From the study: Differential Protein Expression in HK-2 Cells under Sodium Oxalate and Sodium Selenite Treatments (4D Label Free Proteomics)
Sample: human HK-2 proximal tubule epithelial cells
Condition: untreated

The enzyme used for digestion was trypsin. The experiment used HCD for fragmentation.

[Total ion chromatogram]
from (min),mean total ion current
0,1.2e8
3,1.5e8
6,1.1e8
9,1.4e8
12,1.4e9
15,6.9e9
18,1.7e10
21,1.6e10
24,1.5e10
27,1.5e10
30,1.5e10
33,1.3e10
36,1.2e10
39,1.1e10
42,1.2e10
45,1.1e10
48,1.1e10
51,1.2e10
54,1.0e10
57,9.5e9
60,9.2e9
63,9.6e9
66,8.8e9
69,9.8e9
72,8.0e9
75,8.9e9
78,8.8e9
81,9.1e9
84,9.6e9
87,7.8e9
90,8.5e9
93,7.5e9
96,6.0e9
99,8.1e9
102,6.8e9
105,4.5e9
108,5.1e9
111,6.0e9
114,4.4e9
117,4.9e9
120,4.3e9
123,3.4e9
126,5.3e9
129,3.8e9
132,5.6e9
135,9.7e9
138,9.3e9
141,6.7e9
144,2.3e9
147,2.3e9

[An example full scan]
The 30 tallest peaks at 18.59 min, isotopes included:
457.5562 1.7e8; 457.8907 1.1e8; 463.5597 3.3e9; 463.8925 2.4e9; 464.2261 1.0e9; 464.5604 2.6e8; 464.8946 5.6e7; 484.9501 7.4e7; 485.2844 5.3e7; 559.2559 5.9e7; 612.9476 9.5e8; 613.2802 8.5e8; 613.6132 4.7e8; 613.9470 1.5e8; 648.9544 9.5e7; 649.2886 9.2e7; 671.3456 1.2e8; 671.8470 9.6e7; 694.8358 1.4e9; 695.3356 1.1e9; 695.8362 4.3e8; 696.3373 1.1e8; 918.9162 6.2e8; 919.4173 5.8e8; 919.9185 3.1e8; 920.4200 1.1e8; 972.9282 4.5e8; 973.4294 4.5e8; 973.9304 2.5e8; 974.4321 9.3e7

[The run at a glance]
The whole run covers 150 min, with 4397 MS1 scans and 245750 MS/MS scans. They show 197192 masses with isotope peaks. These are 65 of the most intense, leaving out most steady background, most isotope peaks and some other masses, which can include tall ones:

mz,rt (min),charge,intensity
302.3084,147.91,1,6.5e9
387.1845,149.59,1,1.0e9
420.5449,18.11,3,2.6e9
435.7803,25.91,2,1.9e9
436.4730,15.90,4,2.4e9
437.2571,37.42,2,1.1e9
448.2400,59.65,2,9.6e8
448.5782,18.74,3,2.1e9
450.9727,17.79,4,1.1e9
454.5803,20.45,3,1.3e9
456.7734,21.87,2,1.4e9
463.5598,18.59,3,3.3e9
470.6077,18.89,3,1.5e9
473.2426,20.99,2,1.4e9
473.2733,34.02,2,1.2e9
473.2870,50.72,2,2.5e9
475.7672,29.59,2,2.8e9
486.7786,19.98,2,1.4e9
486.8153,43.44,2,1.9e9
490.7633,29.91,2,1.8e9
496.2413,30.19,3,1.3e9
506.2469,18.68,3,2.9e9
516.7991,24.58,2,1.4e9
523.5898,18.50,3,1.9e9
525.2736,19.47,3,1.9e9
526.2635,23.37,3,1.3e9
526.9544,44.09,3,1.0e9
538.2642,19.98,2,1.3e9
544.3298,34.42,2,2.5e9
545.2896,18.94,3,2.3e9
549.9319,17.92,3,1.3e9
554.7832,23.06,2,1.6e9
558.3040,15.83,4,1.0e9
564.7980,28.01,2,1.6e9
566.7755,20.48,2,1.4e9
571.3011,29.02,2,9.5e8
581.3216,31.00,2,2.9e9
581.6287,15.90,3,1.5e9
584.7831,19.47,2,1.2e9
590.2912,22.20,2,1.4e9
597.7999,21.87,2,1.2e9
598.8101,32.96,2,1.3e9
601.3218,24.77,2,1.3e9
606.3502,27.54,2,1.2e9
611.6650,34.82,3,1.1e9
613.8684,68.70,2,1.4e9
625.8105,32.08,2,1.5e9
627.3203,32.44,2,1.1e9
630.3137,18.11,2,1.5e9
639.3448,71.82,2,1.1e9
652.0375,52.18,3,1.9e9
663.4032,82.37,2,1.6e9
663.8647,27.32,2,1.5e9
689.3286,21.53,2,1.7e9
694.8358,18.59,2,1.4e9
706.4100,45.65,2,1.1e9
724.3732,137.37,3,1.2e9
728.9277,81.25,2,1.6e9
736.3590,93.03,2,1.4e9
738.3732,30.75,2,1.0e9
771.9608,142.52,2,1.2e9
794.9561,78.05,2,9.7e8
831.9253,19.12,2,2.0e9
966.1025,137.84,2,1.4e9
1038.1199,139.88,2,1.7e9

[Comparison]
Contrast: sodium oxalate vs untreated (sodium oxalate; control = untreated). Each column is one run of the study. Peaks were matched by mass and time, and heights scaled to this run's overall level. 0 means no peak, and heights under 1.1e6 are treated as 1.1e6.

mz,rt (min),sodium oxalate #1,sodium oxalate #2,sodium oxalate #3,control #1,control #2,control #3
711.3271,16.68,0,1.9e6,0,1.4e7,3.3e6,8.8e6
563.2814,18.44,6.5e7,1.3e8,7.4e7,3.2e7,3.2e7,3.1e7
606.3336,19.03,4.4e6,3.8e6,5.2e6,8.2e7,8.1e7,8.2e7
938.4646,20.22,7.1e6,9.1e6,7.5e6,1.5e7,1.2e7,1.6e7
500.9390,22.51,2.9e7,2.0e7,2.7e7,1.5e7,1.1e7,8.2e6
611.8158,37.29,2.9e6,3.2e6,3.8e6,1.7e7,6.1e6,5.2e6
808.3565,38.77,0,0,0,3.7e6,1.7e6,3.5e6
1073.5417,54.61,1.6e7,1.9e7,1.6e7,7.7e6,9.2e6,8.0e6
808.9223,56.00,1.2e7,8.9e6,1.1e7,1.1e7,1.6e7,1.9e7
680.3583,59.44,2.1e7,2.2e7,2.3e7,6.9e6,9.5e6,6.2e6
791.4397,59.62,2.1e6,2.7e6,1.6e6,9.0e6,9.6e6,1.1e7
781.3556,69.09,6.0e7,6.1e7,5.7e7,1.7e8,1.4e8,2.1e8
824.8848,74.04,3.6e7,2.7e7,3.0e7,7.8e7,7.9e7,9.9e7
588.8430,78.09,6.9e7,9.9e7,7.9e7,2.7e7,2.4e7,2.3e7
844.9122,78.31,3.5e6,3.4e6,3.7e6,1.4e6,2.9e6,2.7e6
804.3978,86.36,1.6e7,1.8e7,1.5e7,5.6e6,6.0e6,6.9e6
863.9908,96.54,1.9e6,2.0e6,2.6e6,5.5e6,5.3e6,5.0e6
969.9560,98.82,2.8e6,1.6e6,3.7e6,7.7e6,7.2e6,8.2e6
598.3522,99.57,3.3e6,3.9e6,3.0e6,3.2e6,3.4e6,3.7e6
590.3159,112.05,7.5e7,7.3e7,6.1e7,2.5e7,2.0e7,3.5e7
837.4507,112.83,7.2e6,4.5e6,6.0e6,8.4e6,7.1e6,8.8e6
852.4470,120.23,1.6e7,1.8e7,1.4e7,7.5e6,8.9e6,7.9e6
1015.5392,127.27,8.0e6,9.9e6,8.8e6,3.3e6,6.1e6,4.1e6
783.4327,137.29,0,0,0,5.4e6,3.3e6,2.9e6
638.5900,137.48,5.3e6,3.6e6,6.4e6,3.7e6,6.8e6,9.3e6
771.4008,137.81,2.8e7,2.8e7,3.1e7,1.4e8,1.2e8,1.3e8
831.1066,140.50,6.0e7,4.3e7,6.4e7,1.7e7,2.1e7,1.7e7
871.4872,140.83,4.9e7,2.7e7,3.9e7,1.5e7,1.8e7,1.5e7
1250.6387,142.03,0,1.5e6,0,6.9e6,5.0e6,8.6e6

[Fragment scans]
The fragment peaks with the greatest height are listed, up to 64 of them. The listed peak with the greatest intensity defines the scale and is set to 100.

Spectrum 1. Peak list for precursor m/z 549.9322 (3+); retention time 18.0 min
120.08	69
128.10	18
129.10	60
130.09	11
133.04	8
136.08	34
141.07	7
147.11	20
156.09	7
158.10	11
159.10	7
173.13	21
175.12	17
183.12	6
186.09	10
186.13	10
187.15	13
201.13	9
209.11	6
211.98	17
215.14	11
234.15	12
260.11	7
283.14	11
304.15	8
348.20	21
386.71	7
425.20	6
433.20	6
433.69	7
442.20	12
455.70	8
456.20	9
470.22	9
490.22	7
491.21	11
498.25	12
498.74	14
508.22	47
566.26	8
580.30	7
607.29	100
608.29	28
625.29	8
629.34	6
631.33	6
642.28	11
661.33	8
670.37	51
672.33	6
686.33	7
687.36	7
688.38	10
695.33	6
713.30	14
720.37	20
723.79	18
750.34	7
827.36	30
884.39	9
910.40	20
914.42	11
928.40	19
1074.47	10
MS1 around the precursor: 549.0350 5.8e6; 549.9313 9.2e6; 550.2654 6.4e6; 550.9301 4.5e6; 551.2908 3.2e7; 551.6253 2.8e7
First choice: FNAHGDANTIVC[+57.0215]NSK
P(correct): 99%
Ion assignments:
120.08,immonium F
129.10,y1-18
130.09,y1-17
133.04,immonium C(cam)
147.11,y1
234.15,y2
304.15,y5^2
348.20,y3
455.70,b9-18^2
456.20,b9-18^2 M+1
470.22,b4
490.22,y4-18
508.22,y4
607.29,y5
642.28,b12-17^2
713.30,b7
720.37,y6
827.36,b8
910.40,b9-18
928.40,b9

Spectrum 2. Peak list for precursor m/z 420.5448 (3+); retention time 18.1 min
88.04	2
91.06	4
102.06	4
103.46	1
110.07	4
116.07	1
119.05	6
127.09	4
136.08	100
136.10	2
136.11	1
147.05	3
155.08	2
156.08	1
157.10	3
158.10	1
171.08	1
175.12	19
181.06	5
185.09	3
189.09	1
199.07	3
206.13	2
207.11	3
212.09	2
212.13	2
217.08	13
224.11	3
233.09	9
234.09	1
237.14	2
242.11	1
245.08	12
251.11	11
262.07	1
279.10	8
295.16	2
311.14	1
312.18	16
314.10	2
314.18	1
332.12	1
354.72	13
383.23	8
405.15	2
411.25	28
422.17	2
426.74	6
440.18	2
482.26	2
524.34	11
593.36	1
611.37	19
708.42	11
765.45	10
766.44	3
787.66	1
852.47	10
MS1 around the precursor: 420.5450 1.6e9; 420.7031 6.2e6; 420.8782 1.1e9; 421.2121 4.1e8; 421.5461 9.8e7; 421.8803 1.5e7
First choice: YDESGPSIVHR
P(correct): 99%
Ion assignments:
88.04,immonium D
102.06,immonium E
110.07,immonium H
127.09,internal-GP-28
136.08,immonium Y
155.08,internal-GP
157.10,internal-PS-28
158.10,y1-17
175.12,y1
185.09,internal-PS
189.09,internal-ES-28
199.07,internal-ES-18
206.13,y3^2
217.08,internal-ES
224.11,internal-SGP-18
237.14,internal-VH
242.11,internal-SGP
245.08,internal-DE
251.11,a2
279.10,b2
295.16,y2-17
312.18,y2
354.72,y6^2
383.23,y7^2
411.25,y3
426.74,y8^2
482.26,y9-18^2
524.34,y4
593.36,y5-18
611.37,y5
708.42,y6
765.45,y7
852.47,y8

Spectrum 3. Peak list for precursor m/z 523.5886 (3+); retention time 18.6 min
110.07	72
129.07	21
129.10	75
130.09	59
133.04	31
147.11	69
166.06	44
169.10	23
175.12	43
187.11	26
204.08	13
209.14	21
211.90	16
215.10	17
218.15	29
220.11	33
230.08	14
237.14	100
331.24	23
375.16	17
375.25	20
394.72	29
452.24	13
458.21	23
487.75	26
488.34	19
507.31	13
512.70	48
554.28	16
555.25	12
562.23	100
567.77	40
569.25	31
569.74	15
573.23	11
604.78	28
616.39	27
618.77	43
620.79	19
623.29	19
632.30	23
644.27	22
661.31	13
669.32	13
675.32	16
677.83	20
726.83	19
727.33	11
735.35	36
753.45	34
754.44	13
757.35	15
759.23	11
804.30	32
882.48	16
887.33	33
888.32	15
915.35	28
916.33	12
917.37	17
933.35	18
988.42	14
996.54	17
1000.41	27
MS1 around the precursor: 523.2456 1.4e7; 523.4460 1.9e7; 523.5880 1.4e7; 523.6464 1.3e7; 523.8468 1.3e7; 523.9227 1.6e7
First choice: VDNDENEHQLSLR
P(correct): 99%
Ion assignments:
110.07,immonium H
175.12,y1
187.11,a2
215.10,b2
554.28,y9-18^2
573.23,b5
616.39,y5
669.32,y11-17^2
677.83,y11^2
726.83,y12-17^2
735.35,y12^2
753.45,y6
882.48,y7
996.54,y8

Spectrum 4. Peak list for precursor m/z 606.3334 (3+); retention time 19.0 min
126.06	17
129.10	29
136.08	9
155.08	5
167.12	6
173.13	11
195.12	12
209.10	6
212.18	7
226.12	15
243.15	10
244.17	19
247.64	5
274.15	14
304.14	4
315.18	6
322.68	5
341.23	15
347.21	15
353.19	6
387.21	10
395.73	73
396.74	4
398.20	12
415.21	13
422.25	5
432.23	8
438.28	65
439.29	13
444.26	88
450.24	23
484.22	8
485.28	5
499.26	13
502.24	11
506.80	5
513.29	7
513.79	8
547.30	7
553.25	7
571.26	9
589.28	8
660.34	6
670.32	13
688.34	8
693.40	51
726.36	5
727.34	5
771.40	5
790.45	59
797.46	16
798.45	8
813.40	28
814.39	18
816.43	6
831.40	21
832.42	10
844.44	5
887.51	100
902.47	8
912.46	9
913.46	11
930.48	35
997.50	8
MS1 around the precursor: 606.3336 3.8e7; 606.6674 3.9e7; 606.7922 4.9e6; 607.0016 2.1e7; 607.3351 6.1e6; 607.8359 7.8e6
First choice: NKPGPYSSVPPPSAPPPK
P(correct): 90%
Ion assignments:
129.10,y1-18
136.08,immonium Y
155.08,internal-PG
167.12,internal-PP-28
195.12,internal-PP
226.12,b2-17
243.15,b2
244.17,y2
247.64,b5^2
341.23,y3
347.21,y7^2
353.19,internal-PPSA
387.21,y8-17^2
395.73,y8^2
438.28,y4
444.26,y9^2
450.24,internal-PPPSA
485.28,y10-17^2
502.24,internal-PGPYS
547.30,internal-PPPSAP
693.40,y7
726.36,b7-18
727.34,b7-17
790.45,y8
813.40,b8-18
814.39,b8-17
831.40,b8
887.51,y9
912.46,b9-18
913.46,b9-17
930.48,b9

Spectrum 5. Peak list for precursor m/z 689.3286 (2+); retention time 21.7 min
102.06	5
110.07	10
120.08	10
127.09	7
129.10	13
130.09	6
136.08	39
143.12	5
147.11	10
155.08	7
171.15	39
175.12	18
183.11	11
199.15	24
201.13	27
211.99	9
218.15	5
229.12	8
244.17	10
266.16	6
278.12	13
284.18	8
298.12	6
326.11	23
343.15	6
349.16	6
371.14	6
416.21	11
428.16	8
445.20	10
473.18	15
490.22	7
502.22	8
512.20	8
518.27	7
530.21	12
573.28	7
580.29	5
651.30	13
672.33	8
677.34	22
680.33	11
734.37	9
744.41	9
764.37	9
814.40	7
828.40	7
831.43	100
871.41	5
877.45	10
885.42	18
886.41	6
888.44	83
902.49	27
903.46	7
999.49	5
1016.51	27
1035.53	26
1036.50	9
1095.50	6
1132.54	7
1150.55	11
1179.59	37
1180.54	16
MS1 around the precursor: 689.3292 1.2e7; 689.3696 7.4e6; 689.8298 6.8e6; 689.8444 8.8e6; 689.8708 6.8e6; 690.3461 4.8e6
First choice: GGGGNFGPGPGSNFR
P(correct): 90%
Ion assignments:
120.08,immonium F
175.12,y1
326.11,b5-17
416.21,y8^2
473.18,b6-17
580.29,y5
677.34,y6
680.33,parent-18^2
734.37,y7
814.40,y8-17
831.43,y8
871.41,y9-17
888.44,y9
1132.54,y11-17

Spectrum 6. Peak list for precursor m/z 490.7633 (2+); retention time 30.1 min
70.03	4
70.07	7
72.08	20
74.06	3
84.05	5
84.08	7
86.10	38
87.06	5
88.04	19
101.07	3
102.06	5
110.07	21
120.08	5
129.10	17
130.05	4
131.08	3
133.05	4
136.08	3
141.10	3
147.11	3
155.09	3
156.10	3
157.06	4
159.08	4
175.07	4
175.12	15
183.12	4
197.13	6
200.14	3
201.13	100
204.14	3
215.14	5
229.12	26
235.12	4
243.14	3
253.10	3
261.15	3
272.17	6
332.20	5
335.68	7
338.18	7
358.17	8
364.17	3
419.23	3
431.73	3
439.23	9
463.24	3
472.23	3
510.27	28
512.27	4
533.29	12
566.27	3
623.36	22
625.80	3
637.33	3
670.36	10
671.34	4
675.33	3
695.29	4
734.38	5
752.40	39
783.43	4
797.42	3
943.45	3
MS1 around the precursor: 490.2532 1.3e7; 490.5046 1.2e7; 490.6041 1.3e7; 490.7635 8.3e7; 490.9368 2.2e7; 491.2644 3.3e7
First choice: DIEIATYR
P(correct): 50%
Lower-ranked matches: DLEIATYR (50%)
Mass alone cannot separate the I and L versions.
Ion assignments (top candidate):
74.06,immonium T
84.05,immonium E-18
86.10,immonium L/I
88.04,a1
102.06,immonium E
136.08,immonium Y
175.12,y1
201.13,a2
229.12,b2
338.18,y2
358.17,b3
439.23,y3
510.27,y4
623.36,y5
734.38,y6-18
752.40,y6

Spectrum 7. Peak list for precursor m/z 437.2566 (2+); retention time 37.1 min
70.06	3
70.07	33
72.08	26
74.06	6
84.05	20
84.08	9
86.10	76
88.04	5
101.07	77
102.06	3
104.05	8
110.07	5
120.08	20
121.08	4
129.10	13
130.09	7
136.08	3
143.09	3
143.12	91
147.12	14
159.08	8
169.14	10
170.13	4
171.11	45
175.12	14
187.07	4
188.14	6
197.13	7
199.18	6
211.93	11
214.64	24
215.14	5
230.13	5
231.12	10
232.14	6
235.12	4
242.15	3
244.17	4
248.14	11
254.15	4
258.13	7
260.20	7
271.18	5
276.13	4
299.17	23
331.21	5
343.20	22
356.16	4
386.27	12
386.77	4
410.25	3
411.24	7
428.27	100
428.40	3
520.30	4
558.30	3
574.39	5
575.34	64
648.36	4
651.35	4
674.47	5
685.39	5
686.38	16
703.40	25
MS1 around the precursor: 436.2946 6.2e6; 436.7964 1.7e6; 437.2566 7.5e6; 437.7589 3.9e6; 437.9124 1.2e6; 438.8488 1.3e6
First choice: GLQFPVGR
P(correct): 99%
Ion assignments:
70.07,immonium P
72.08,immonium V
84.05,immonium Q-17
86.10,immonium L/I
101.07,immonium Q
120.08,immonium F
143.12,a2
169.14,internal-PV-28
171.11,b2
175.12,y1
197.13,internal-PV
214.64,y4^2
232.14,y2
242.15,internal-LQ
254.15,internal-PVG
271.18,a3
299.17,b3
331.21,y3
410.25,y4-18
411.24,y4-17
428.27,y4
575.34,y5
703.40,y6

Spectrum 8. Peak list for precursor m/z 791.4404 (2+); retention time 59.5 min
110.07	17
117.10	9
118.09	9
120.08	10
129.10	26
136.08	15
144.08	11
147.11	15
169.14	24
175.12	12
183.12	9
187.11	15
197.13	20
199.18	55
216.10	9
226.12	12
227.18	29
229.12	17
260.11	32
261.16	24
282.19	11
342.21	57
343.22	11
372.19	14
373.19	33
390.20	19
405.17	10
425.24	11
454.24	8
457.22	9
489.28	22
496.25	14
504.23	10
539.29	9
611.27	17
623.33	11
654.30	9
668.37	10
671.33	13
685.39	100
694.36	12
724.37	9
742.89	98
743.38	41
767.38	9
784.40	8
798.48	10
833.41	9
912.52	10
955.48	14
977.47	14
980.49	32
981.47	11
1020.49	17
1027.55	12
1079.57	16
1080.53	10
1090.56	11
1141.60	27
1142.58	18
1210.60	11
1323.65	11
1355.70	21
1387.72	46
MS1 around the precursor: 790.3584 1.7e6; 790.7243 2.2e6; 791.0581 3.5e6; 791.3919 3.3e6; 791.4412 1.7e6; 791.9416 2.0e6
First choice: ILDVNDNIPVVENK
P(correct): 99%
Ion assignments:
129.10,y1-18
147.11,y1
199.18,a2
227.18,b2
261.16,y2
342.21,b3
372.19,y3-18
390.20,y3
425.24,internal-PVVE
489.28,y4
539.29,internal-PVVEN
668.37,y6-17
685.39,y6
767.38,b7-17
784.40,b7
798.48,y7
912.52,y8
1027.55,y9
1141.60,y10
1355.70,y12

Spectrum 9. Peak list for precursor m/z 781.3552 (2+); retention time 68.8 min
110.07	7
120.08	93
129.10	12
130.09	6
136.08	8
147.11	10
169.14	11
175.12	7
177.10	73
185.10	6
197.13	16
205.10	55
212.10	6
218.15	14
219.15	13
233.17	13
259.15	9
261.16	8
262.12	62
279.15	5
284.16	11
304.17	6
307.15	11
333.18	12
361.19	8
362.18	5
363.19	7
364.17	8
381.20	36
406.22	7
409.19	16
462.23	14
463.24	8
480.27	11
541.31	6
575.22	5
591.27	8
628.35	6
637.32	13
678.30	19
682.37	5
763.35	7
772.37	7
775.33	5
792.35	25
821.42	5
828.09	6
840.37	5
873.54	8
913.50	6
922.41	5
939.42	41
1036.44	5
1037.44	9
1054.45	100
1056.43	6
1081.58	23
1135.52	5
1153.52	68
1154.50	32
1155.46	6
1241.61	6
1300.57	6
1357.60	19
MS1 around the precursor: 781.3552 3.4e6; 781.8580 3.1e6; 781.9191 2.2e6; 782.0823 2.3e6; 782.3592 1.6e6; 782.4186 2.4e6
First choice: GFGFVDFNSEEDAK
P(correct): 99%
Ion assignments:
120.08,immonium F
129.10,y1-18
130.09,y1-17
147.11,y1
177.10,a2
205.10,b2
218.15,y2
262.12,b3
304.17,internal-GFV
333.18,y3
362.18,internal-FVD
381.20,a4
409.19,b4
462.23,y4
591.27,y5
678.30,y6
775.33,y7-17
792.35,y7
939.42,y8
1036.44,y9-18
1037.44,y9-17
1054.45,y9
1135.52,y10-18
1153.52,y10
1300.57,y11
1357.60,y12

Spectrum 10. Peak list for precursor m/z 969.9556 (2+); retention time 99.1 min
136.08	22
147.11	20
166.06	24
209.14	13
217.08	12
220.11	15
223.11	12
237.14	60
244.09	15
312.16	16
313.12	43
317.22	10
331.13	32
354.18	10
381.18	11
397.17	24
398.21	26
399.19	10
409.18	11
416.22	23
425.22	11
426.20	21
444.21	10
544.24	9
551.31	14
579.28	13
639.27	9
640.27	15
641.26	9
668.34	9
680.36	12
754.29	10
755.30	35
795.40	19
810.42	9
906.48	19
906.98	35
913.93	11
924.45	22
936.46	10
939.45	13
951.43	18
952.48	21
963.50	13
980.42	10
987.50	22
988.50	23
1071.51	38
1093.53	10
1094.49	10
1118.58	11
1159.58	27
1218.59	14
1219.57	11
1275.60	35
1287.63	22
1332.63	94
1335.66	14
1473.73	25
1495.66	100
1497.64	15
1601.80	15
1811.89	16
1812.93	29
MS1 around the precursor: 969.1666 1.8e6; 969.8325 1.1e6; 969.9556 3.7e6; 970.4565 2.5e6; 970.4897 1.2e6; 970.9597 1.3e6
First choice: GGESIYGGFFEDESFAVK
P(correct): 99%
Ion assignments:
136.08,immonium Y
147.11,y1
244.09,b3
313.12,b4-18
317.22,y3
331.13,b4
416.22,a5
426.20,b5-18
444.21,b5
551.31,y5
680.36,y6
795.40,y7
924.45,y8
1071.51,y9
1218.59,y10
1275.60,y11
1332.63,y12
1495.66,y13

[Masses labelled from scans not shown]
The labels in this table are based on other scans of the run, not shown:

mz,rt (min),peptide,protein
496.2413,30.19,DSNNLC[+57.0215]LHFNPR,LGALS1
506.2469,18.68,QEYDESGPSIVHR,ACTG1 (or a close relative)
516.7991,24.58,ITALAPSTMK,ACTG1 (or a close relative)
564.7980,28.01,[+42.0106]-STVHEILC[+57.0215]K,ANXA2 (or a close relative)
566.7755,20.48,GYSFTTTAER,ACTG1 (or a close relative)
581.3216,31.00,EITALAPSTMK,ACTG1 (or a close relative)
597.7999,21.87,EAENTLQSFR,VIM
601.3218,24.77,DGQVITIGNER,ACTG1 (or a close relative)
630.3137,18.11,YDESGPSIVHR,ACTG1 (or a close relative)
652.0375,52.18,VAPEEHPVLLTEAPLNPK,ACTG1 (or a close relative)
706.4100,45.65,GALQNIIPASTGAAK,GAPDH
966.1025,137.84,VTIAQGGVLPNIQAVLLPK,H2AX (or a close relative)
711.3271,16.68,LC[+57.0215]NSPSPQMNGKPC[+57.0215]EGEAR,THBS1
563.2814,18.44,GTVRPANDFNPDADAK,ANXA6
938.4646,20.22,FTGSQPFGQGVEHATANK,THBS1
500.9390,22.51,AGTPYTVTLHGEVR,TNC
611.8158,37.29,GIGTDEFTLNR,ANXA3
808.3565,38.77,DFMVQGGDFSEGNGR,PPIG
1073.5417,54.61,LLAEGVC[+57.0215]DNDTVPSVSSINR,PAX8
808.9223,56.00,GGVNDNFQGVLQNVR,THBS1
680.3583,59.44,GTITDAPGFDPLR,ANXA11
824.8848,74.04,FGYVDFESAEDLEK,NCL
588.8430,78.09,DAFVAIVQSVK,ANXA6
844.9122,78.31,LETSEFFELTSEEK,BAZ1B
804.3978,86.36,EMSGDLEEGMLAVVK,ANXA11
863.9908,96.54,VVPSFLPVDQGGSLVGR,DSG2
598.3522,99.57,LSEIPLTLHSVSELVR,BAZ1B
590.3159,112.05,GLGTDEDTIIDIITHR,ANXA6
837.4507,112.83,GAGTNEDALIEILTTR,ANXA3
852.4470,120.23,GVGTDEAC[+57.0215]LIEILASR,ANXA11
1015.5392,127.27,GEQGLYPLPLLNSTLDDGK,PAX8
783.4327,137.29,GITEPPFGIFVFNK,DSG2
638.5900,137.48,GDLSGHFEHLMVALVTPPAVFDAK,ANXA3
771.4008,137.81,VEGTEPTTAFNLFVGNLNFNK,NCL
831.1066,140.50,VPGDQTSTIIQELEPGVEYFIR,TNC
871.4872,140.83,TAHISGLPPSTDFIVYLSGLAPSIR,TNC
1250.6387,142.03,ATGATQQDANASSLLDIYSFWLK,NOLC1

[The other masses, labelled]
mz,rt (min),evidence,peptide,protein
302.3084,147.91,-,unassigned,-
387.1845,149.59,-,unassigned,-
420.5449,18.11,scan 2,YDESGPSIVHR,ACTG1 (or a close relative)
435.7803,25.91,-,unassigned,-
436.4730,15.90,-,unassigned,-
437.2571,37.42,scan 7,GLQFPVGR,H2AX (or a close relative)
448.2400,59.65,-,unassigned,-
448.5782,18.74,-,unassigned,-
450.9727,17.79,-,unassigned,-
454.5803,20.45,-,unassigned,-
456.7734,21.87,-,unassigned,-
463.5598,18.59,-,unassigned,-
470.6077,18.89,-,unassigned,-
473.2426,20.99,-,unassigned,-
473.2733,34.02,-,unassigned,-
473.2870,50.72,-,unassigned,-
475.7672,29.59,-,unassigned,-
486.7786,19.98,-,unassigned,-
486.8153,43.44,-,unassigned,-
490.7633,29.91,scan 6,DIEIATYR (I or L uncertain),VIM (or a close relative)
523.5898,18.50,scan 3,VDNDENEHQLSLR,NPM1
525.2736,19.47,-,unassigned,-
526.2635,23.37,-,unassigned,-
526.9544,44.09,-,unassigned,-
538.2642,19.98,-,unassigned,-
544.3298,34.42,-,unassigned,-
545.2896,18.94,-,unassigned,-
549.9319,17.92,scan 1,FNAHGDANTIVC[+57.0215]NSK,LGALS1
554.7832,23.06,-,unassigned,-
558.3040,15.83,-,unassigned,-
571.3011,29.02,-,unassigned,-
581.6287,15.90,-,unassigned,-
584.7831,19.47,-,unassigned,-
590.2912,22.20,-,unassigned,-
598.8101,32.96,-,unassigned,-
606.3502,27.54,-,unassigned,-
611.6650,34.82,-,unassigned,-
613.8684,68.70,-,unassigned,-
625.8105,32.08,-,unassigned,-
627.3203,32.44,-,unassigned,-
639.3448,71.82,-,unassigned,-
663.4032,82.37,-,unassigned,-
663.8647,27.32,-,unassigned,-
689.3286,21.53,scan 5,GGGGNFGPGPGSNFR,HNRNPA2B1
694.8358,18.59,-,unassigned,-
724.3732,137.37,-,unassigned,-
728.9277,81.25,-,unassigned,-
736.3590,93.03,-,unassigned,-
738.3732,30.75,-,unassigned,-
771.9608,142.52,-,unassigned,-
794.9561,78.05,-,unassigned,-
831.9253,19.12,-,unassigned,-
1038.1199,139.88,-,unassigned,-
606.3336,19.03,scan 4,NKPGPYSSVPPPSAPPPK,NOLC1
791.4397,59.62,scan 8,ILDVNDNIPVVENK,DSG2
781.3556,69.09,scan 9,GFGFVDFNSEEDAK,NCL
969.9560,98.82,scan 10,GGESIYGGFFEDESFAVK,PPIG

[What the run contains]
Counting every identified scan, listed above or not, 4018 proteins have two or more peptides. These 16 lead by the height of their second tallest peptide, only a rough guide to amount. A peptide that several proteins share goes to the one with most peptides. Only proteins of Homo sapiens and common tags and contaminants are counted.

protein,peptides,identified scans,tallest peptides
"Actin, cytoplasmic 2 (ACTG1, P63261)",109,748,2.9e9 2.9e9 2.6e9
"Histone H2AX (H2AX, P16104) (or a close relative)",20,42,1.6e9 1.4e9 1.1e9
"Galectin-1 (LGALS1, P09382)",28,55,1.3e9 1.3e9 7.0e8
"Vimentin (VIM, P08670)",103,293,1.8e9 1.2e9 9.5e8
"Annexin A2 (ANXA2, P07355)",75,177,1.6e9 7.4e8 6.5e8
"Glyceraldehyde-3-phosphate dehydrogenase (GAPDH, P04406)",65,218,1.1e9 7.2e8 6.0e8
"Peroxiredoxin-1 (PRDX1, Q06830)",26,65,1.5e9 7.2e8 3.9e8
"60 kDa heat shock protein, mitochondrial (HSPD1, P10809)",118,515,8.5e8 6.9e8 5.0e8
"Nucleophosmin (NPM1, P06748)",29,102,1.9e9 6.9e8 5.6e8
"Pyruvate kinase PKM (PKM, P14618)",99,242,8.4e8 6.3e8 5.3e8
"Heterogeneous nuclear ribonucleoprotein A1 (HNRNPA1, P09651)",53,137,7.4e8 6.3e8 3.5e8
"Trypsin (P00761, Sus scrofa), a common contaminant",21,95,8.8e8 6.2e8 6.1e7
"Heterogeneous nuclear ribonucleoproteins A2/B1 (HNRNPA2B1, P22626)",63,157,1.7e9 5.9e8 5.2e8
"Histone H2B type 3-B (H2BC26, Q8N257) (or a close relative)",16,114,8.7e8 5.8e8 3.0e8
"RNA-binding protein FUS (FUS, P35637)",30,52,7.7e8 5.6e8 2.9e8
"Heterogeneous nuclear ribonucleoproteins C1/C2 (HNRNPC, P07910)",41,98,7.0e8 5.3e8 4.4e8

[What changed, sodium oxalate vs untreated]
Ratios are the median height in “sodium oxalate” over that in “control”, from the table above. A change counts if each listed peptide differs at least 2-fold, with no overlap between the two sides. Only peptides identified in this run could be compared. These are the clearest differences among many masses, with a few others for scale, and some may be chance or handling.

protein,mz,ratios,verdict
"Annexin A6 (ANXA6, P08133)","563.2814, 588.8430, 590.3159","2.3, 3.3, 2.9",up in sodium oxalate
"Annexin A11 (ANXA11, P50995)","852.4470, 680.3583, 804.3978","2.03, 3.2, 2.7",up in sodium oxalate
"Tenascin (TNC, P24821)","831.1066, 500.9390, 871.4872","3.5, 2.5, 2.6",up in sodium oxalate
"Paired box protein Pax-8 (PAX8, Q06710)","1073.5417, 1015.5392","2, 2.1",up in sodium oxalate
"Tyrosine-protein kinase BAZ1B (BAZ1B, Q9UIG0)","598.3522, 844.9122","0.97, 1.3",no clear difference
"Annexin A3 (ANXA3, P12429)","611.8158, 837.4507, 638.5900","0.52, 0.71, 0.78",no clear difference
"Thrombospondin-1 (THBS1, P07996)","938.4646, 711.3271, 808.9223","0.5, under 0.12, 0.69",no clear difference
"Nucleolin (NCL, P19338)","781.3556, 771.4008, 824.8848","0.35, 0.22, 0.38",down in sodium oxalate
"Peptidyl-prolyl cis-trans isomerase G (PPIG, Q13427)","969.9560, 808.3565","0.36, under 0.31",down in sodium oxalate
"Desmoglein-2 (DSG2, Q14126)","791.4397, 863.9908, 783.4327","0.22, 0.38, under 0.33",down in sodium oxalate
"Nucleolar and coiled-body phosphoprotein 1 (NOLC1, Q14978)","606.3336, 1250.6387","0.054, under 0.16",down in sodium oxalate

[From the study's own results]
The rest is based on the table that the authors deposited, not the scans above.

Protein content of untreated human HK-2 proximal tubule epithelial cells (rows 1–388 of 4661)

HK-2 is a human proximal tubule epithelial cell line from adult kidney, immortalized with HPV16 E6/E7 genes, and widely used to model tubular injury. These untreated cells were the controls in a study of how oxalate, a driver of calcium oxalate kidney stones, and sodium selenite affect tubular cells. Whole-cell lysates were measured by label-free mass spectrometry.

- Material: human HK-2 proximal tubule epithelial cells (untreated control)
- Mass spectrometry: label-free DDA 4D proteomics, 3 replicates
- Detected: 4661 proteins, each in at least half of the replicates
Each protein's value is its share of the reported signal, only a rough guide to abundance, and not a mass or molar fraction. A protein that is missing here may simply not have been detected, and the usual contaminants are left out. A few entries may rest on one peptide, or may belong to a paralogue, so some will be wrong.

| Rank | Symbol | Name | Share (ppm) |
| --- | --- | --- | --- |
| 1 | ACTB | Actin, cytoplasmic 1 | 54000 |
| 2 | ACTG1 | Actin, cytoplasmic 2 | 52000 |
| 3 | S100A10 | Protein S100-A10 | 24000 |
| 4 | LGALS1 | Galectin-1 | 21000 |
| 5 | HSPD1 | 60 kDa heat shock protein, mitochondrial | 21000 |
| 6 | TMSB4X | Thymosin beta-4 | 19000 |
| 7 | TMSB10 | Thymosin beta-10 | 18000 |
| 8 | VIM | Vimentin | 17000 |
| 9 | ANXA2 | Annexin A2 | 14000 |
| 10 | GAPDH | Glyceraldehyde-3-phosphate dehydrogenase | 13000 |
| 11 | HSPA5 | Endoplasmic reticulum chaperone BiP | 12000 |
| 12 | HNRNPA2B1 | Heterogeneous nuclear ribonucleoproteins A2/B1 | 10000 |
| 13 | HNRNPC | Heterogeneous nuclear ribonucleoproteins C1/C2 | 9400 |
| 14 | PFN1 | Profilin-1 | 8500 |
| 15 | NPM1 | Nucleophosmin | 7100 |
| 16 | ENO1 | Alpha-enolase | 7000 |
| 17 | PKM | Pyruvate kinase PKM | 7000 |
| 18 | EEF1A1 | Elongation factor 1-alpha 1 | 6700 |
| 19 | PRDX1 | Peroxiredoxin-1 | 6400 |
| 20 | PPIA | Peptidyl-prolyl cis-trans isomerase A | 5500 |
| 21 | UBB | Polyubiquitin-B | 5500 |
| 22 | RPS27A | Ubiquitin-ribosomal protein eS31 fusion protein | 5300 |
| 23 | RPLP2 | Large ribosomal subunit protein P2 | 4800 |
| 24 | CFL1 | Cofilin-1 | 4800 |
| 25 | UBA52 | Ubiquitin-ribosomal protein eL40 fusion protein | 4600 |
| 26 | UBC | Polyubiquitin-C | 4600 |
| 27 | HNRNPA1L2 | Heterogeneous nuclear ribonucleoprotein A1-like 2 | 4600 |
| 28 | HNRNPA1 | Heterogeneous nuclear ribonucleoprotein A1 | 4400 |
| 29 | CALR | Calreticulin | 4400 |
| 30 | MDH2 | Malate dehydrogenase, mitochondrial | 4200 |
| 31 | HSPE1 | 10 kDa heat shock protein, mitochondrial | 4200 |
| 32 | SH3BGRL3 | SH3 domain-binding glutamic acid-rich-like protein 3 | 4200 |
| 33 | ERH | Enhancer of rudimentary homolog | 4100 |
| 34 | VDAC1 | Non-selective voltage-gated ion channel VDAC1 | 4100 |
| 35 | ATP5F1B | ATP synthase F(1) complex subunit beta, mitochondrial | 4000 |
| 36 | SERPINH1 | Serpin H1 | 3900 |
| 37 | PDIA6 | Protein disulfide-isomerase A6 | 3900 |
| 38 | HSP90B1 | Endoplasmin | 3600 |
| 39 | PRDX3 | Thioredoxin-dependent peroxide reductase, mitochondrial | 3600 |
| 40 | HSPA8 | Heat shock cognate 71 kDa protein | 3600 |
| 41 | AKR1B1 | Aldo-keto reductase family 1 member B1 | 3400 |
| 42 | SOD2 | Superoxide dismutase [Mn], mitochondrial | 3200 |
| 43 | HNRNPK | Heterogeneous nuclear ribonucleoprotein K | 3100 |
| 44 | GLS | Glutaminase kidney isoform, mitochondrial | 3100 |
| 45 | SLC25A5 | ADP/ATP translocase 2 | 3000 |
| 46 | TUBB | Tubulin beta chain | 3000 |
| 47 | ALDOA | Fructose-bisphosphate aldolase A | 2800 |
| 48 | POTEE | POTE ankyrin domain family member E | 2600 |
| 49 | RPS12 | Small ribosomal subunit protein eS12 | 2600 |
| 50 | ATP5F1A | ATP synthase F(1) complex subunit alpha, mitochondrial | 2600 |
| 51 | P4HB | Protein disulfide-isomerase | 2500 |
| 52 | RTN4 | Reticulon-4 | 2500 |
| 53 | RPL38 | Large ribosomal subunit protein eL38 | 2400 |
| 54 | HSP90AB1 | Heat shock protein HSP 90-beta | 2400 |
| 55 | HNRNPU | Heterogeneous nuclear ribonucleoprotein U | 2300 |
| 56 | ACTBL2 | Beta-actin-like protein 2 | 2300 |
| 57 | YWHAE | 14-3-3 protein epsilon | 2300 |
| 58 | HNRNPH1 | Heterogeneous nuclear ribonucleoprotein H | 2300 |
| 59 | EEF1A2 | Elongation factor 1-alpha 2 | 2200 |
| 60 | RPSA | Small ribosomal subunit protein uS2 | 2200 |
| 61 | CALM1 | Calmodulin-1 | 2100 |
| 62 | HSPA9 | Stress-70 protein, mitochondrial | 2100 |
| 63 | KRT8 | Keratin, type II cytoskeletal 8 | 2100 |
| 64 | TUBA1C | Tubulin alpha-1C chain | 2100 |
| 65 | SRSF1 | Serine/arginine-rich splicing factor 1 | 2000 |
| 66 | RPL7A | Large ribosomal subunit protein eL8 | 2000 |
| 67 | TUBA1A | Tubulin alpha-1A chain | 2000 |
| 68 | UCHL1 | Ubiquitin carboxyl-terminal hydrolase isozyme L1 | 2000 |
| 69 | TUBA1B | Tubulin alpha-1B chain | 2000 |
| 70 | YWHAZ | 14-3-3 protein zeta/delta | 1900 |
| 71 | RCN1 | Reticulocalbin-1 | 1900 |
| 72 | PDIA3 | Protein disulfide-isomerase A3 | 1900 |
| 73 | CYCS | Cytochrome c | 1900 |
| 74 | EIF3I | Eukaryotic translation initiation factor 3 subunit I | 1900 |
| 75 | TPI1 | Triosephosphate isomerase | 1900 |
| 76 | HNRNPF | Heterogeneous nuclear ribonucleoprotein F | 1900 |
| 77 | LMNA | Prelamin-A/C | 1800 |
| 78 | CDK1 | Cyclin-dependent kinase 1 | 1800 |
| 79 | ENO3 | Beta-enolase | 1800 |
| 80 | RPS28 | Small ribosomal subunit protein eS28 | 1800 |
| 81 | CTSD | Cathepsin D | 1700 |
| 82 | RACK1 | Small ribosomal subunit protein RACK1 | 1700 |
| 83 | SRSF3 | Serine/arginine-rich splicing factor 3 | 1700 |
| 84 | TXN | Thioredoxin | 1700 |
| 85 | HNRNPD | Heterogeneous nuclear ribonucleoprotein D0 | 1700 |
| 86 | SYNCRIP | Heterogeneous nuclear ribonucleoprotein Q | 1700 |
| 87 | HSPB1 | Heat shock protein beta-1 | 1700 |
| 88 | CALU | Calumenin | 1700 |
| 89 | HNRNPM | Heterogeneous nuclear ribonucleoprotein M | 1700 |
| 90 | HMGA1 | High mobility group protein HMG-I/HMG-Y | 1700 |
| 91 | HNRNPA3 | Heterogeneous nuclear ribonucleoprotein A3 | 1600 |
| 92 | ACTN4 | Alpha-actinin-4 | 1600 |
| 93 | RPL22 | Large ribosomal subunit protein eL22 | 1600 |
| 94 | H2AZ2 | Histone H2A.V | 1600 |
| 95 | KRT18 | Keratin, type I cytoskeletal 18 | 1600 |
| 96 | LDHA | L-lactate dehydrogenase A chain | 1600 |
| 97 | TUBB4B | Tubulin beta-4B chain | 1600 |
| 98 | PGK1 | Phosphoglycerate kinase 1 | 1600 |
| 99 | GSTP1 | Glutathione S-transferase P | 1600 |
| 100 | H2AC7 | Histone H2A type 1-D | 1500 |
| 101 | H2AC6 | Histone H2A type 1-C | 1500 |
| 102 | VDAC2 | Non-selective voltage-gated ion channel VDAC2 | 1500 |
| 103 | HNRNPAB | Heterogeneous nuclear ribonucleoprotein A/B | 1400 |
| 104 | PTBP1 | Polypyrimidine tract-binding protein 1 | 1400 |
| 105 | CANX | Calnexin | 1400 |
| 106 | H2AZ1 | Histone H2A.Z | 1400 |
| 107 | SNRPD1 | Small nuclear ribonucleoprotein Sm D1 | 1400 |
| 108 | HSP90AA1 | Heat shock protein HSP 90-alpha | 1300 |
| 109 | CBX3 | Chromobox protein homolog 3 | 1300 |
| 110 | RAB7A | Ras-related protein Rab-7a | 1300 |
| 111 | CAVIN1 | Caveolae-associated protein 1 | 1300 |
| 112 | CYB5R3 | NADH-cytochrome b5 reductase 3 | 1300 |
| 113 | LDHB | L-lactate dehydrogenase B chain | 1300 |
| 114 | RPL36 | Large ribosomal subunit protein eL36 | 1300 |
| 115 | TUBA3C | Tubulin alpha-3C chain | 1300 |
| 116 | C1QBP | Complement component 1 Q subcomponent-binding protein, mitochondrial | 1300 |
| 117 | DNAJA2 | DnaJ homolog subfamily A member 2 | 1300 |
| 118 | DAD1 | Dolichyl-diphosphooligosaccharide--protein glycosyltransferase subunit DAD1 | 1300 |
| 119 | RPL18 | Large ribosomal subunit protein eL18 | 1300 |
| 120 | RPLP0 | Large ribosomal subunit protein uL10 | 1200 |
| 121 | RPL12 | Large ribosomal subunit protein uL11 | 1200 |
| 122 | PPIB | Peptidyl-prolyl cis-trans isomerase B | 1200 |
| 123 | NONO | Non-POU domain-containing octamer-binding protein | 1200 |
| 124 | TUBB2A | Tubulin beta-2A chain | 1200 |
| 125 | TUBB2B | Tubulin beta-2B chain | 1200 |
| 126 | TUBA3E | Tubulin alpha-3E chain | 1200 |
| 127 | GNG12 | Guanine nucleotide-binding protein G(I)/G(S)/G(O) subunit gamma-12 | 1200 |
| 128 | TUBB4A | Tubulin beta-4A chain | 1200 |
| 129 | SRSF7 | Serine/arginine-rich splicing factor 7 | 1200 |
| 130 | CCT2 | T-complex protein 1 subunit beta | 1200 |
| 131 | RPL3 | Large ribosomal subunit protein uL3 | 1200 |
| 132 | PRDX4 | Peroxiredoxin-4 | 1100 |
| 133 | PTGES3 | Prostaglandin E synthase 3 | 1100 |
| 134 | ATP5ME | ATP synthase F(0) complex subunit e, mitochondrial | 1100 |
| 135 | PPIF | Peptidyl-prolyl cis-trans isomerase F, mitochondrial | 1100 |
| 136 | ERP29 | Endoplasmic reticulum resident protein 29 | 1100 |
| 137 | MYH9 | Myosin-9 | 1100 |
| 138 | GANAB | Neutral alpha-glucosidase AB | 1100 |
| 139 | RPL10A | Large ribosomal subunit protein uL1 | 1100 |
| 140 | HNRNPL | Heterogeneous nuclear ribonucleoprotein L | 1100 |
| 141 | HMGB1 | High mobility group protein B1 | 1100 |
| 142 | ACTN1 | Alpha-actinin-1 | 1100 |
| 143 | RPL13A | Large ribosomal subunit protein uL13 | 1100 |
| 144 | SFPQ | Splicing factor, proline- and glutamine-rich | 1100 |
| 145 | SLC25A3 | Solute carrier family 25 member 3 | 1100 |
| 146 | RPL23A | Large ribosomal subunit protein uL23 | 1100 |
| 147 | H4C1 | Histone H4 | 1100 |
| 148 | AHNAK | Neuroblast differentiation-associated protein AHNAK | 1100 |
| 149 | RPS6 | Small ribosomal subunit protein eS6 | 1100 |
| 150 | ATP5PO | ATP synthase peripheral stalk subunit OSCP, mitochondrial | 1100 |
| 151 | TUBA4A | Tubulin alpha-4A chain | 1000 |
| 152 | TMPO | thymopoietin | 1000 |
| 153 | NCL | Nucleolin | 1000 |
| 154 | MYL6 | Myosin light polypeptide 6 | 1000 |
| 155 | RPS8 | Small ribosomal subunit protein eS8 | 1000 |
| 156 | CAPZA1 | F-actin-capping protein subunit alpha-1 | 1000 |
| 157 | H1-2 | Histone H1.2 | 1000 |
| 158 | RPS25 | Small ribosomal subunit protein eS25 | 1000 |
| 159 | SRSF2 | Serine/arginine-rich splicing factor 2 | 1000 |
| 160 | RPLP1 | Large ribosomal subunit protein P1 | 1000 |
| 161 | EEF2 | Elongation factor 2 | 1000 |
| 162 | LMNB1 | Lamin-B1 | 990 |
| 163 | TRAP1 | Heat shock protein 75 kDa, mitochondrial | 990 |
| 164 | TUFM | Elongation factor Tu, mitochondrial | 990 |
| 165 | YWHAQ | 14-3-3 protein theta | 990 |
| 166 | PGAM1 | Phosphoglycerate mutase 1 | 970 |
| 167 | RPS14 | Small ribosomal subunit protein uS11 | 960 |
| 168 | DBI | Acyl-CoA-binding protein | 960 |
| 169 | PTMA | Prothymosin alpha | 950 |
| 170 | CCT5 | T-complex protein 1 subunit epsilon | 950 |
| 171 | B2M | Beta-2-microglobulin | 930 |
| 172 | FUS | RNA-binding protein FUS | 930 |
| 173 | ILF2 | Interleukin enhancer-binding factor 2 | 920 |
| 174 | RAN | GTP-binding nuclear protein Ran | 920 |
| 175 | POTEF | POTE ankyrin domain family member F | 910 |
| 176 | NDUFAB1 | Acyl carrier protein, mitochondrial | 910 |
| 177 | FLNA | Filamin-A | 900 |
| 178 | RPS20 | Small ribosomal subunit protein uS10 | 890 |
| 179 | SLC25A6 | ADP/ATP translocase 3 | 890 |
| 180 | DHX9 | ATP-dependent RNA helicase A | 890 |
| 181 | HSD17B10 | 3-hydroxyacyl-CoA dehydrogenase type-2 | 880 |
| 182 | H1-5 | Histone H1.5 | 880 |
| 183 | CNPY2 | Protein canopy homolog 2 | 860 |
| 184 | H1-4 | Histone H1.4 | 860 |
| 185 | PHB1 | Prohibitin 1 | 850 |
| 186 | SEC61G | Protein transport protein Sec61 subunit gamma | 850 |
| 187 | EIF4A1 | Eukaryotic initiation factor 4A-I | 850 |
| 188 | RPN2 | Dolichyl-diphosphooligosaccharide--protein glycosyltransferase subunit 2 | 830 |
| 189 | TRA2B | Transformer-2 protein homolog beta | 830 |
| 190 | RPL30 | Large ribosomal subunit protein eL30 | 820 |
| 191 | CCT4 | T-complex protein 1 subunit delta | 810 |
| 192 | RPS21 | Small ribosomal subunit protein eS21 | 810 |
| 193 | MACROH2A1 | Core histone macro-H2A.1 | 800 |
| 194 | SPTAN1 | Spectrin alpha chain, non-erythrocytic 1 | 800 |
| 195 | PRKCSH | Glucosidase 2 subunit beta | 800 |
| 196 | HNRNPH3 | Heterogeneous nuclear ribonucleoprotein H3 | 790 |
| 197 | SNRPG | Small nuclear ribonucleoprotein G | 780 |
| 198 | DDX5 | Probable ATP-dependent RNA helicase DDX5 | 780 |
| 199 | EBP | 3-beta-hydroxysteroid-Delta(8),Delta(7)-isomerase | 770 |
| 200 | TAGLN2 | Transgelin-2 | 770 |
| 201 | MYDGF | Myeloid-derived growth factor | 770 |
| 202 | TCP1 | T-complex protein 1 subunit alpha | 770 |
| 203 | EEF1D | Elongation factor 1-delta | 770 |
| 204 | H1-3 | Histone H1.3 | 770 |
| 205 | C7orf50 | chromosome 7 open reading frame 50 | 760 |
| 206 | TUBB3 | Tubulin beta-3 chain | 760 |
| 207 | HSPE1-MOB4 | HSPE1-MOB4 readthrough | 760 |
| 208 | TGM2 | Protein-glutamine gamma-glutamyltransferase 2 | 760 |
| 209 | HNRNPDL | Heterogeneous nuclear ribonucleoprotein D-like | 750 |
| 210 | H3C15 | Histone H3.2 | 750 |
| 211 | TOMM6 | Mitochondrial import receptor subunit TOM6 homolog | 740 |
| 212 | PSMA5 | Proteasome subunit alpha type-5 | 740 |
| 213 | RPL28 | Large ribosomal subunit protein eL28 | 740 |
| 214 | ILF3 | Interleukin enhancer-binding factor 3 | 740 |
| 215 | HNRNPR | Heterogeneous nuclear ribonucleoprotein R | 730 |
| 216 | RBM3 | RNA-binding protein 3 | 720 |
| 217 | RPL23 | Large ribosomal subunit protein uL14 | 710 |
| 218 | VCP | Transitional endoplasmic reticulum ATPase | 710 |
| 219 | RPS15A | Small ribosomal subunit protein uS8 | 710 |
| 220 | ECHS1 | Enoyl-CoA hydratase, mitochondrial | 710 |
| 221 | CYB5B | Cytochrome b5 type B | 710 |
| 222 | SSR4 | Translocon-associated protein subunit delta | 710 |
| 223 | RPL9 | Large ribosomal subunit protein uL6 | 710 |
| 224 | YWHAB | 14-3-3 protein beta/alpha | 700 |
| 225 | XRCC6 | X-ray repair cross-complementing protein 6 | 700 |
| 226 | PSAP | Prosaposin | 700 |
| 227 | SHMT2 | Serine hydroxymethyltransferase, mitochondrial | 700 |
| 228 | RPS15 | Small ribosomal subunit protein uS19 | 690 |
| 229 | PDIA4 | Protein disulfide-isomerase A4 | 690 |
| 230 | COX5B | Cytochrome c oxidase subunit 5B, mitochondrial | 690 |
| 231 | RPL5 | Large ribosomal subunit protein uL18 | 680 |
| 232 | MYL12A | Myosin regulatory light chain 12A | 680 |
| 233 | RPN1 | Dolichyl-diphosphooligosaccharide--protein glycosyltransferase subunit 1 | 680 |
| 234 | ABRACL | Costars family protein ABRACL | 680 |
| 235 | HNRNPH2 | Heterogeneous nuclear ribonucleoprotein H2 | 670 |
| 236 | RPL17 | Large ribosomal subunit protein uL22 | 670 |
| 237 | CAPZB | F-actin-capping protein subunit beta | 660 |
| 238 | RPL4 | Large ribosomal subunit protein uL4 | 660 |
| 239 | EEF1B2 | Elongation factor 1-beta | 650 |
| 240 | SNRPD2 | Small nuclear ribonucleoprotein Sm D2 | 650 |
| 241 | CBX5 | Chromobox protein homolog 5 | 650 |
| 242 | RPS10 | Small ribosomal subunit protein eS10 | 650 |
| 243 | PRDX6 | Peroxiredoxin-6 | 650 |
| 244 | KHDRBS1 | KH domain-containing, RNA-binding, signal transduction-associated protein 1 | 650 |
| 245 | UQCRH | Cytochrome b-c1 complex subunit 6, mitochondrial | 640 |
| 246 | CS | Citrate synthase, mitochondrial | 640 |
| 247 | DAZAP1 | DAZ-associated protein 1 | 630 |
| 248 | YWHAG | 14-3-3 protein gamma | 630 |
| 249 | TPM4 | Tropomyosin alpha-4 chain | 630 |
| 250 | TMED10 | Transmembrane emp24 domain-containing protein 10 | 620 |
| 251 | RPL11 | Large ribosomal subunit protein uL5 | 620 |
| 252 | RPL21 | Large ribosomal subunit protein eL21 | 620 |
| 253 | PRPF19 | Pre-mRNA-processing factor 19 | 620 |
| 254 | CCT8 | T-complex protein 1 subunit theta | 620 |
| 255 | ATP5PD | ATP synthase peripheral stalk subunit d, mitochondrial | 620 |
| 256 | EIF4A3 | Eukaryotic initiation factor 4A-III | 620 |
| 257 | YWHAH | 14-3-3 protein eta | 610 |
| 258 | RAB1B | Ras-related protein Rab-1B | 610 |
| 259 | TMEM258 | Dolichyl-diphosphooligosaccharide--protein glycosyltransferase subunit TMEM258 | 610 |
| 260 | ACOT13 | Acyl-coenzyme A thioesterase 13 | 610 |
| 261 | RPS5 | Small ribosomal subunit protein uS7 | 610 |
| 262 | MRPS23 | Small ribosomal subunit protein mS23 | 600 |
| 263 | BSG | Basigin | 600 |
| 264 | CKAP4 | Cytoskeleton-associated protein 4 | 600 |
| 265 | HSPA2 | Heat shock-related 70 kDa protein 2 | 600 |
| 266 | FKBP1A | Peptidyl-prolyl cis-trans isomerase FKBP1A | 600 |
| 267 | MATR3 | Matrin-3 | 590 |
| 268 | DDX39B | Spliceosome RNA helicase DDX39B | 590 |
| 269 | U2AF2 | Splicing factor U2AF 65 kDa subunit | 590 |
| 270 | SPTBN1 | Spectrin beta chain, non-erythrocytic 1 | 590 |
| 271 | SOD1 | Superoxide dismutase [Cu-Zn] | 590 |
| 272 | TRIM28 | Transcription intermediary factor 1-beta | 590 |
| 273 | RAB5C | Ras-related protein Rab-5C | 580 |
| 274 | MGST1 | Microsomal glutathione S-transferase 1 | 570 |
| 275 | RPS3 | Small ribosomal subunit protein uS3 | 560 |
| 276 | NME2 | Nucleoside diphosphate kinase B | 560 |
| 277 | GOT2 | Aspartate aminotransferase, mitochondrial | 560 |
| 278 | CRYZ | Quinone oxidoreductase | 560 |
| 279 | H3-3A | Histone H3.3 | 560 |
| 280 | RPL8 | Large ribosomal subunit protein uL2 | 560 |
| 281 | YBX1 | Y-box-binding protein 1 | 560 |
| 282 | TPM3 | Tropomyosin alpha-3 chain | 560 |
| 283 | S100A11 | Protein S100-A11 | 550 |
| 284 | BANF1 | Barrier-to-autointegration factor | 550 |
| 285 | CLIC1 | Chloride intracellular channel protein 1 | 550 |
| 286 | ENO2 | Gamma-enolase | 550 |
| 287 | CHCHD3 | MICOS complex subunit MIC19 | 550 |
| 288 | CCT6A | T-complex protein 1 subunit zeta | 550 |
| 289 | TXNDC5 | Thioredoxin domain-containing protein 5 | 540 |
| 290 | RPS26 | Small ribosomal subunit protein eS26 | 540 |
| 291 | HSPA1L | Heat shock 70 kDa protein 1-like | 530 |
| 292 | HADHA | Trifunctional enzyme subunit alpha, mitochondrial | 530 |
| 293 | TPT1 | Translationally-controlled tumor protein | 530 |
| 294 | EPHX1 | Epoxide hydrolase 1 | 530 |
| 295 | MYL9 | Myosin regulatory light polypeptide 9 | 530 |
| 296 | GNB1 | Guanine nucleotide-binding protein G(I)/G(S)/G(T) subunit beta-1 | 520 |
| 297 | STAT1 | Signal transducer and activator of transcription 1-alpha/beta | 520 |
| 298 | PARK7 | Parkinson disease protein 7 | 520 |
| 299 | H3C1 | Histone H3.1 | 520 |
| 300 | OAT | Ornithine aminotransferase, mitochondrial | 520 |
| 301 | G3BP1 | Ras GTPase-activating protein-binding protein 1 | 520 |
| 302 | TKT | Transketolase | 520 |
| 303 | KRT19 | Keratin, type I cytoskeletal 19 | 510 |
| 304 | MSN | Moesin | 510 |
| 305 | PRDX5 | Peroxiredoxin-5, mitochondrial | 510 |
| 306 | CAPZA2 | F-actin-capping protein subunit alpha-2 | 510 |
| 307 | TUBA8 | Tubulin alpha-8 chain | 510 |
| 308 | GLUD1 | Glutamate dehydrogenase 1, mitochondrial | 510 |
| 309 | CISD1 | CDGSH iron-sulfur domain-containing protein 1 | 500 |
| 310 | EIF1 | Eukaryotic translation initiation factor 1 | 500 |
| 311 | SSBP1 | Single-stranded DNA-binding protein, mitochondrial | 500 |
| 312 | RPS27 | Small ribosomal subunit protein eS27 | 500 |
| 313 | DHCR24 | Delta(24)-sterol reductase | 500 |
| 314 | HNRNPA0 | Heterogeneous nuclear ribonucleoprotein A0 | 500 |
| 315 | SFN | 14-3-3 protein sigma | 500 |
| 316 | PSMB3 | Proteasome subunit beta type-3 | 500 |
| 317 | SNRPD3 | Small nuclear ribonucleoprotein Sm D3 | 500 |
| 318 | VAPA | Vesicle-associated membrane protein-associated protein A | 490 |
| 319 | RPS13 | Small ribosomal subunit protein uS15 | 490 |
| 320 | RPS4X | Small ribosomal subunit protein eS4, X isoform | 490 |
| 321 | ECI1 | Enoyl-CoA delta isomerase 1, mitochondrial | 490 |
| 322 | WDR1 | WD repeat-containing protein 1 | 490 |
| 323 | NCEH1 | Neutral cholesterol ester hydrolase 1 | 490 |
| 324 | EIF5A | Eukaryotic translation initiation factor 5A-1 | 490 |
| 325 | DDX39A | ATP-dependent RNA helicase DDX39A | 480 |
| 326 | MTPN | Myotrophin | 480 |
| 327 | AK2 | Adenylate kinase 2, mitochondrial | 480 |
| 328 | RPL17-C18orf32 | RPL17-C18orf32 readthrough | 480 |
| 329 | TXNDC12 | Thioredoxin domain-containing protein 12 | 480 |
| 330 | RNF2 | E3 ubiquitin-protein ligase RING2 | 470 |
| 331 | PHB2 | Prohibitin-2 | 470 |
| 332 | CCT7 | T-complex protein 1 subunit eta | 470 |
| 333 | STMN1 | Stathmin | 470 |
| 334 | RAB1A | Ras-related protein Rab-1A | 470 |
| 335 | SNRPE | Small nuclear ribonucleoprotein E | 470 |
| 336 | LRRC59 | Leucine-rich repeat-containing protein 59 | 470 |
| 337 | HSPA1A | Heat shock 70 kDa protein 1A | 460 |
| 338 | PON2 | Serum paraoxonase/arylesterase 2 | 460 |
| 339 | DDX17 | Probable ATP-dependent RNA helicase DDX17 | 450 |
| 340 | COX7A2 | Cytochrome c oxidase subunit 7A2, mitochondrial | 450 |
| 341 | SNRPA | U1 small nuclear ribonucleoprotein A | 450 |
| 342 | ANXA1 | Annexin A1 | 450 |
| 343 | GSTO1 | Glutathione S-transferase omega-1 | 450 |
| 344 | SNRPB | Small nuclear ribonucleoprotein-associated proteins B and B' | 450 |
| 345 | CDC42 | Cell division control protein 42 homolog | 450 |
| 346 | ARF1 | ADP-ribosylation factor 1 | 440 |
| 347 | ARF3 | ADP-ribosylation factor 3 | 440 |
| 348 | SERBP1 | SERPINE1 mRNA-binding protein 1 | 440 |
| 349 | PABPN1 | Polyadenylate-binding protein 2 | 440 |
| 350 | HSPH1 | Heat shock protein 105 kDa | 440 |
| 351 | BLOC1S2 | Biogenesis of lysosome-related organelles complex 1 subunit 2 | 440 |
| 352 | XRCC5 | X-ray repair cross-complementing protein 5 | 440 |
| 353 | RPL29 | Large ribosomal subunit protein eL29 | 440 |
| 354 | SNRPN | Small nuclear ribonucleoprotein-associated protein N | 430 |
| 355 | CLTC | Clathrin heavy chain 1 | 430 |
| 356 | RPS7 | Small ribosomal subunit protein eS7 | 430 |
| 357 | TXN2 | Thioredoxin, mitochondrial | 420 |
| 358 | CAPG | Macrophage-capping protein | 420 |
| 359 | HMGB3 | High mobility group protein B3 | 420 |
| 360 | H3-4 | Histone H3.1t | 410 |
| 361 | UBE2L3 | Ubiquitin-conjugating enzyme E2 L3 | 410 |
| 362 | H3-5 | Histone H3.3C | 410 |
| 363 | RBBP7 | Histone-binding protein RBBP7 | 410 |
| 364 | RPL27A | Large ribosomal subunit protein uL15 | 410 |
| 365 | NACA | nascent polypeptide associated complex subunit alpha | 410 |
| 366 | EEF1G | Elongation factor 1-gamma | 410 |
| 367 | CYB5A | Cytochrome b5 | 410 |
| 368 | EIF6 | Eukaryotic translation initiation factor 6 | 400 |
| 369 | ATP5PF | ATP synthase peripheral stalk subunit F6, mitochondrial | 400 |
| 370 | RPL32 | Large ribosomal subunit protein eL32 | 400 |
| 371 | PCNA | Proliferating cell nuclear antigen | 400 |
| 372 | CAST | Calpastatin | 400 |
| 373 | PIGK | GPI-anchor transamidase | 400 |
| 374 | RPS17 | Small ribosomal subunit protein eS17 | 400 |
| 375 | RAB2A | Ras-related protein Rab-2A | 400 |
| 376 | MYCBP | c-Myc-binding protein | 400 |
| 377 | CAP1 | Adenylyl cyclase-associated protein 1 | 400 |
| 378 | ST13 | Hsc70-interacting protein | 390 |
| 379 | DBN1 | Drebrin | 390 |
| 380 | HMGA2 | High mobility group protein HMGI-C | 390 |
| 381 | NUTF2 | Nuclear transport factor 2 | 390 |
| 382 | YBX3 | Y-box-binding protein 3 | 390 |
| 383 | PCBP2 | Poly(rC)-binding protein 2 | 390 |
| 384 | NME1-NME2 | NME1-NME2 readthrough | 390 |
| 385 | RPL7 | Large ribosomal subunit protein uL30 | 380 |
| 386 | PRDX2 | Peroxiredoxin-2 | 380 |
| 387 | GADD45GIP1 | Large ribosomal subunit protein mL64 | 380 |
| 388 | RANBP1 | Ran-specific GTPase-activating protein | 380 |

Cytoskeletal and housekeeping proteins lead the list: cytoplasmic actins, thymosins, profilin-1, cofilin-1, annexin A2, S100-A10 and glycolytic enzymes such as GAPDH, enolase and pyruvate kinase. Vimentin ranks high, as is usual for tubule epithelial cells grown in culture, where they take on some mesenchymal features. The kidney isoform of glutaminase, which supplies ammonia for acid excretion in the proximal tubule, is also among the more abundant proteins.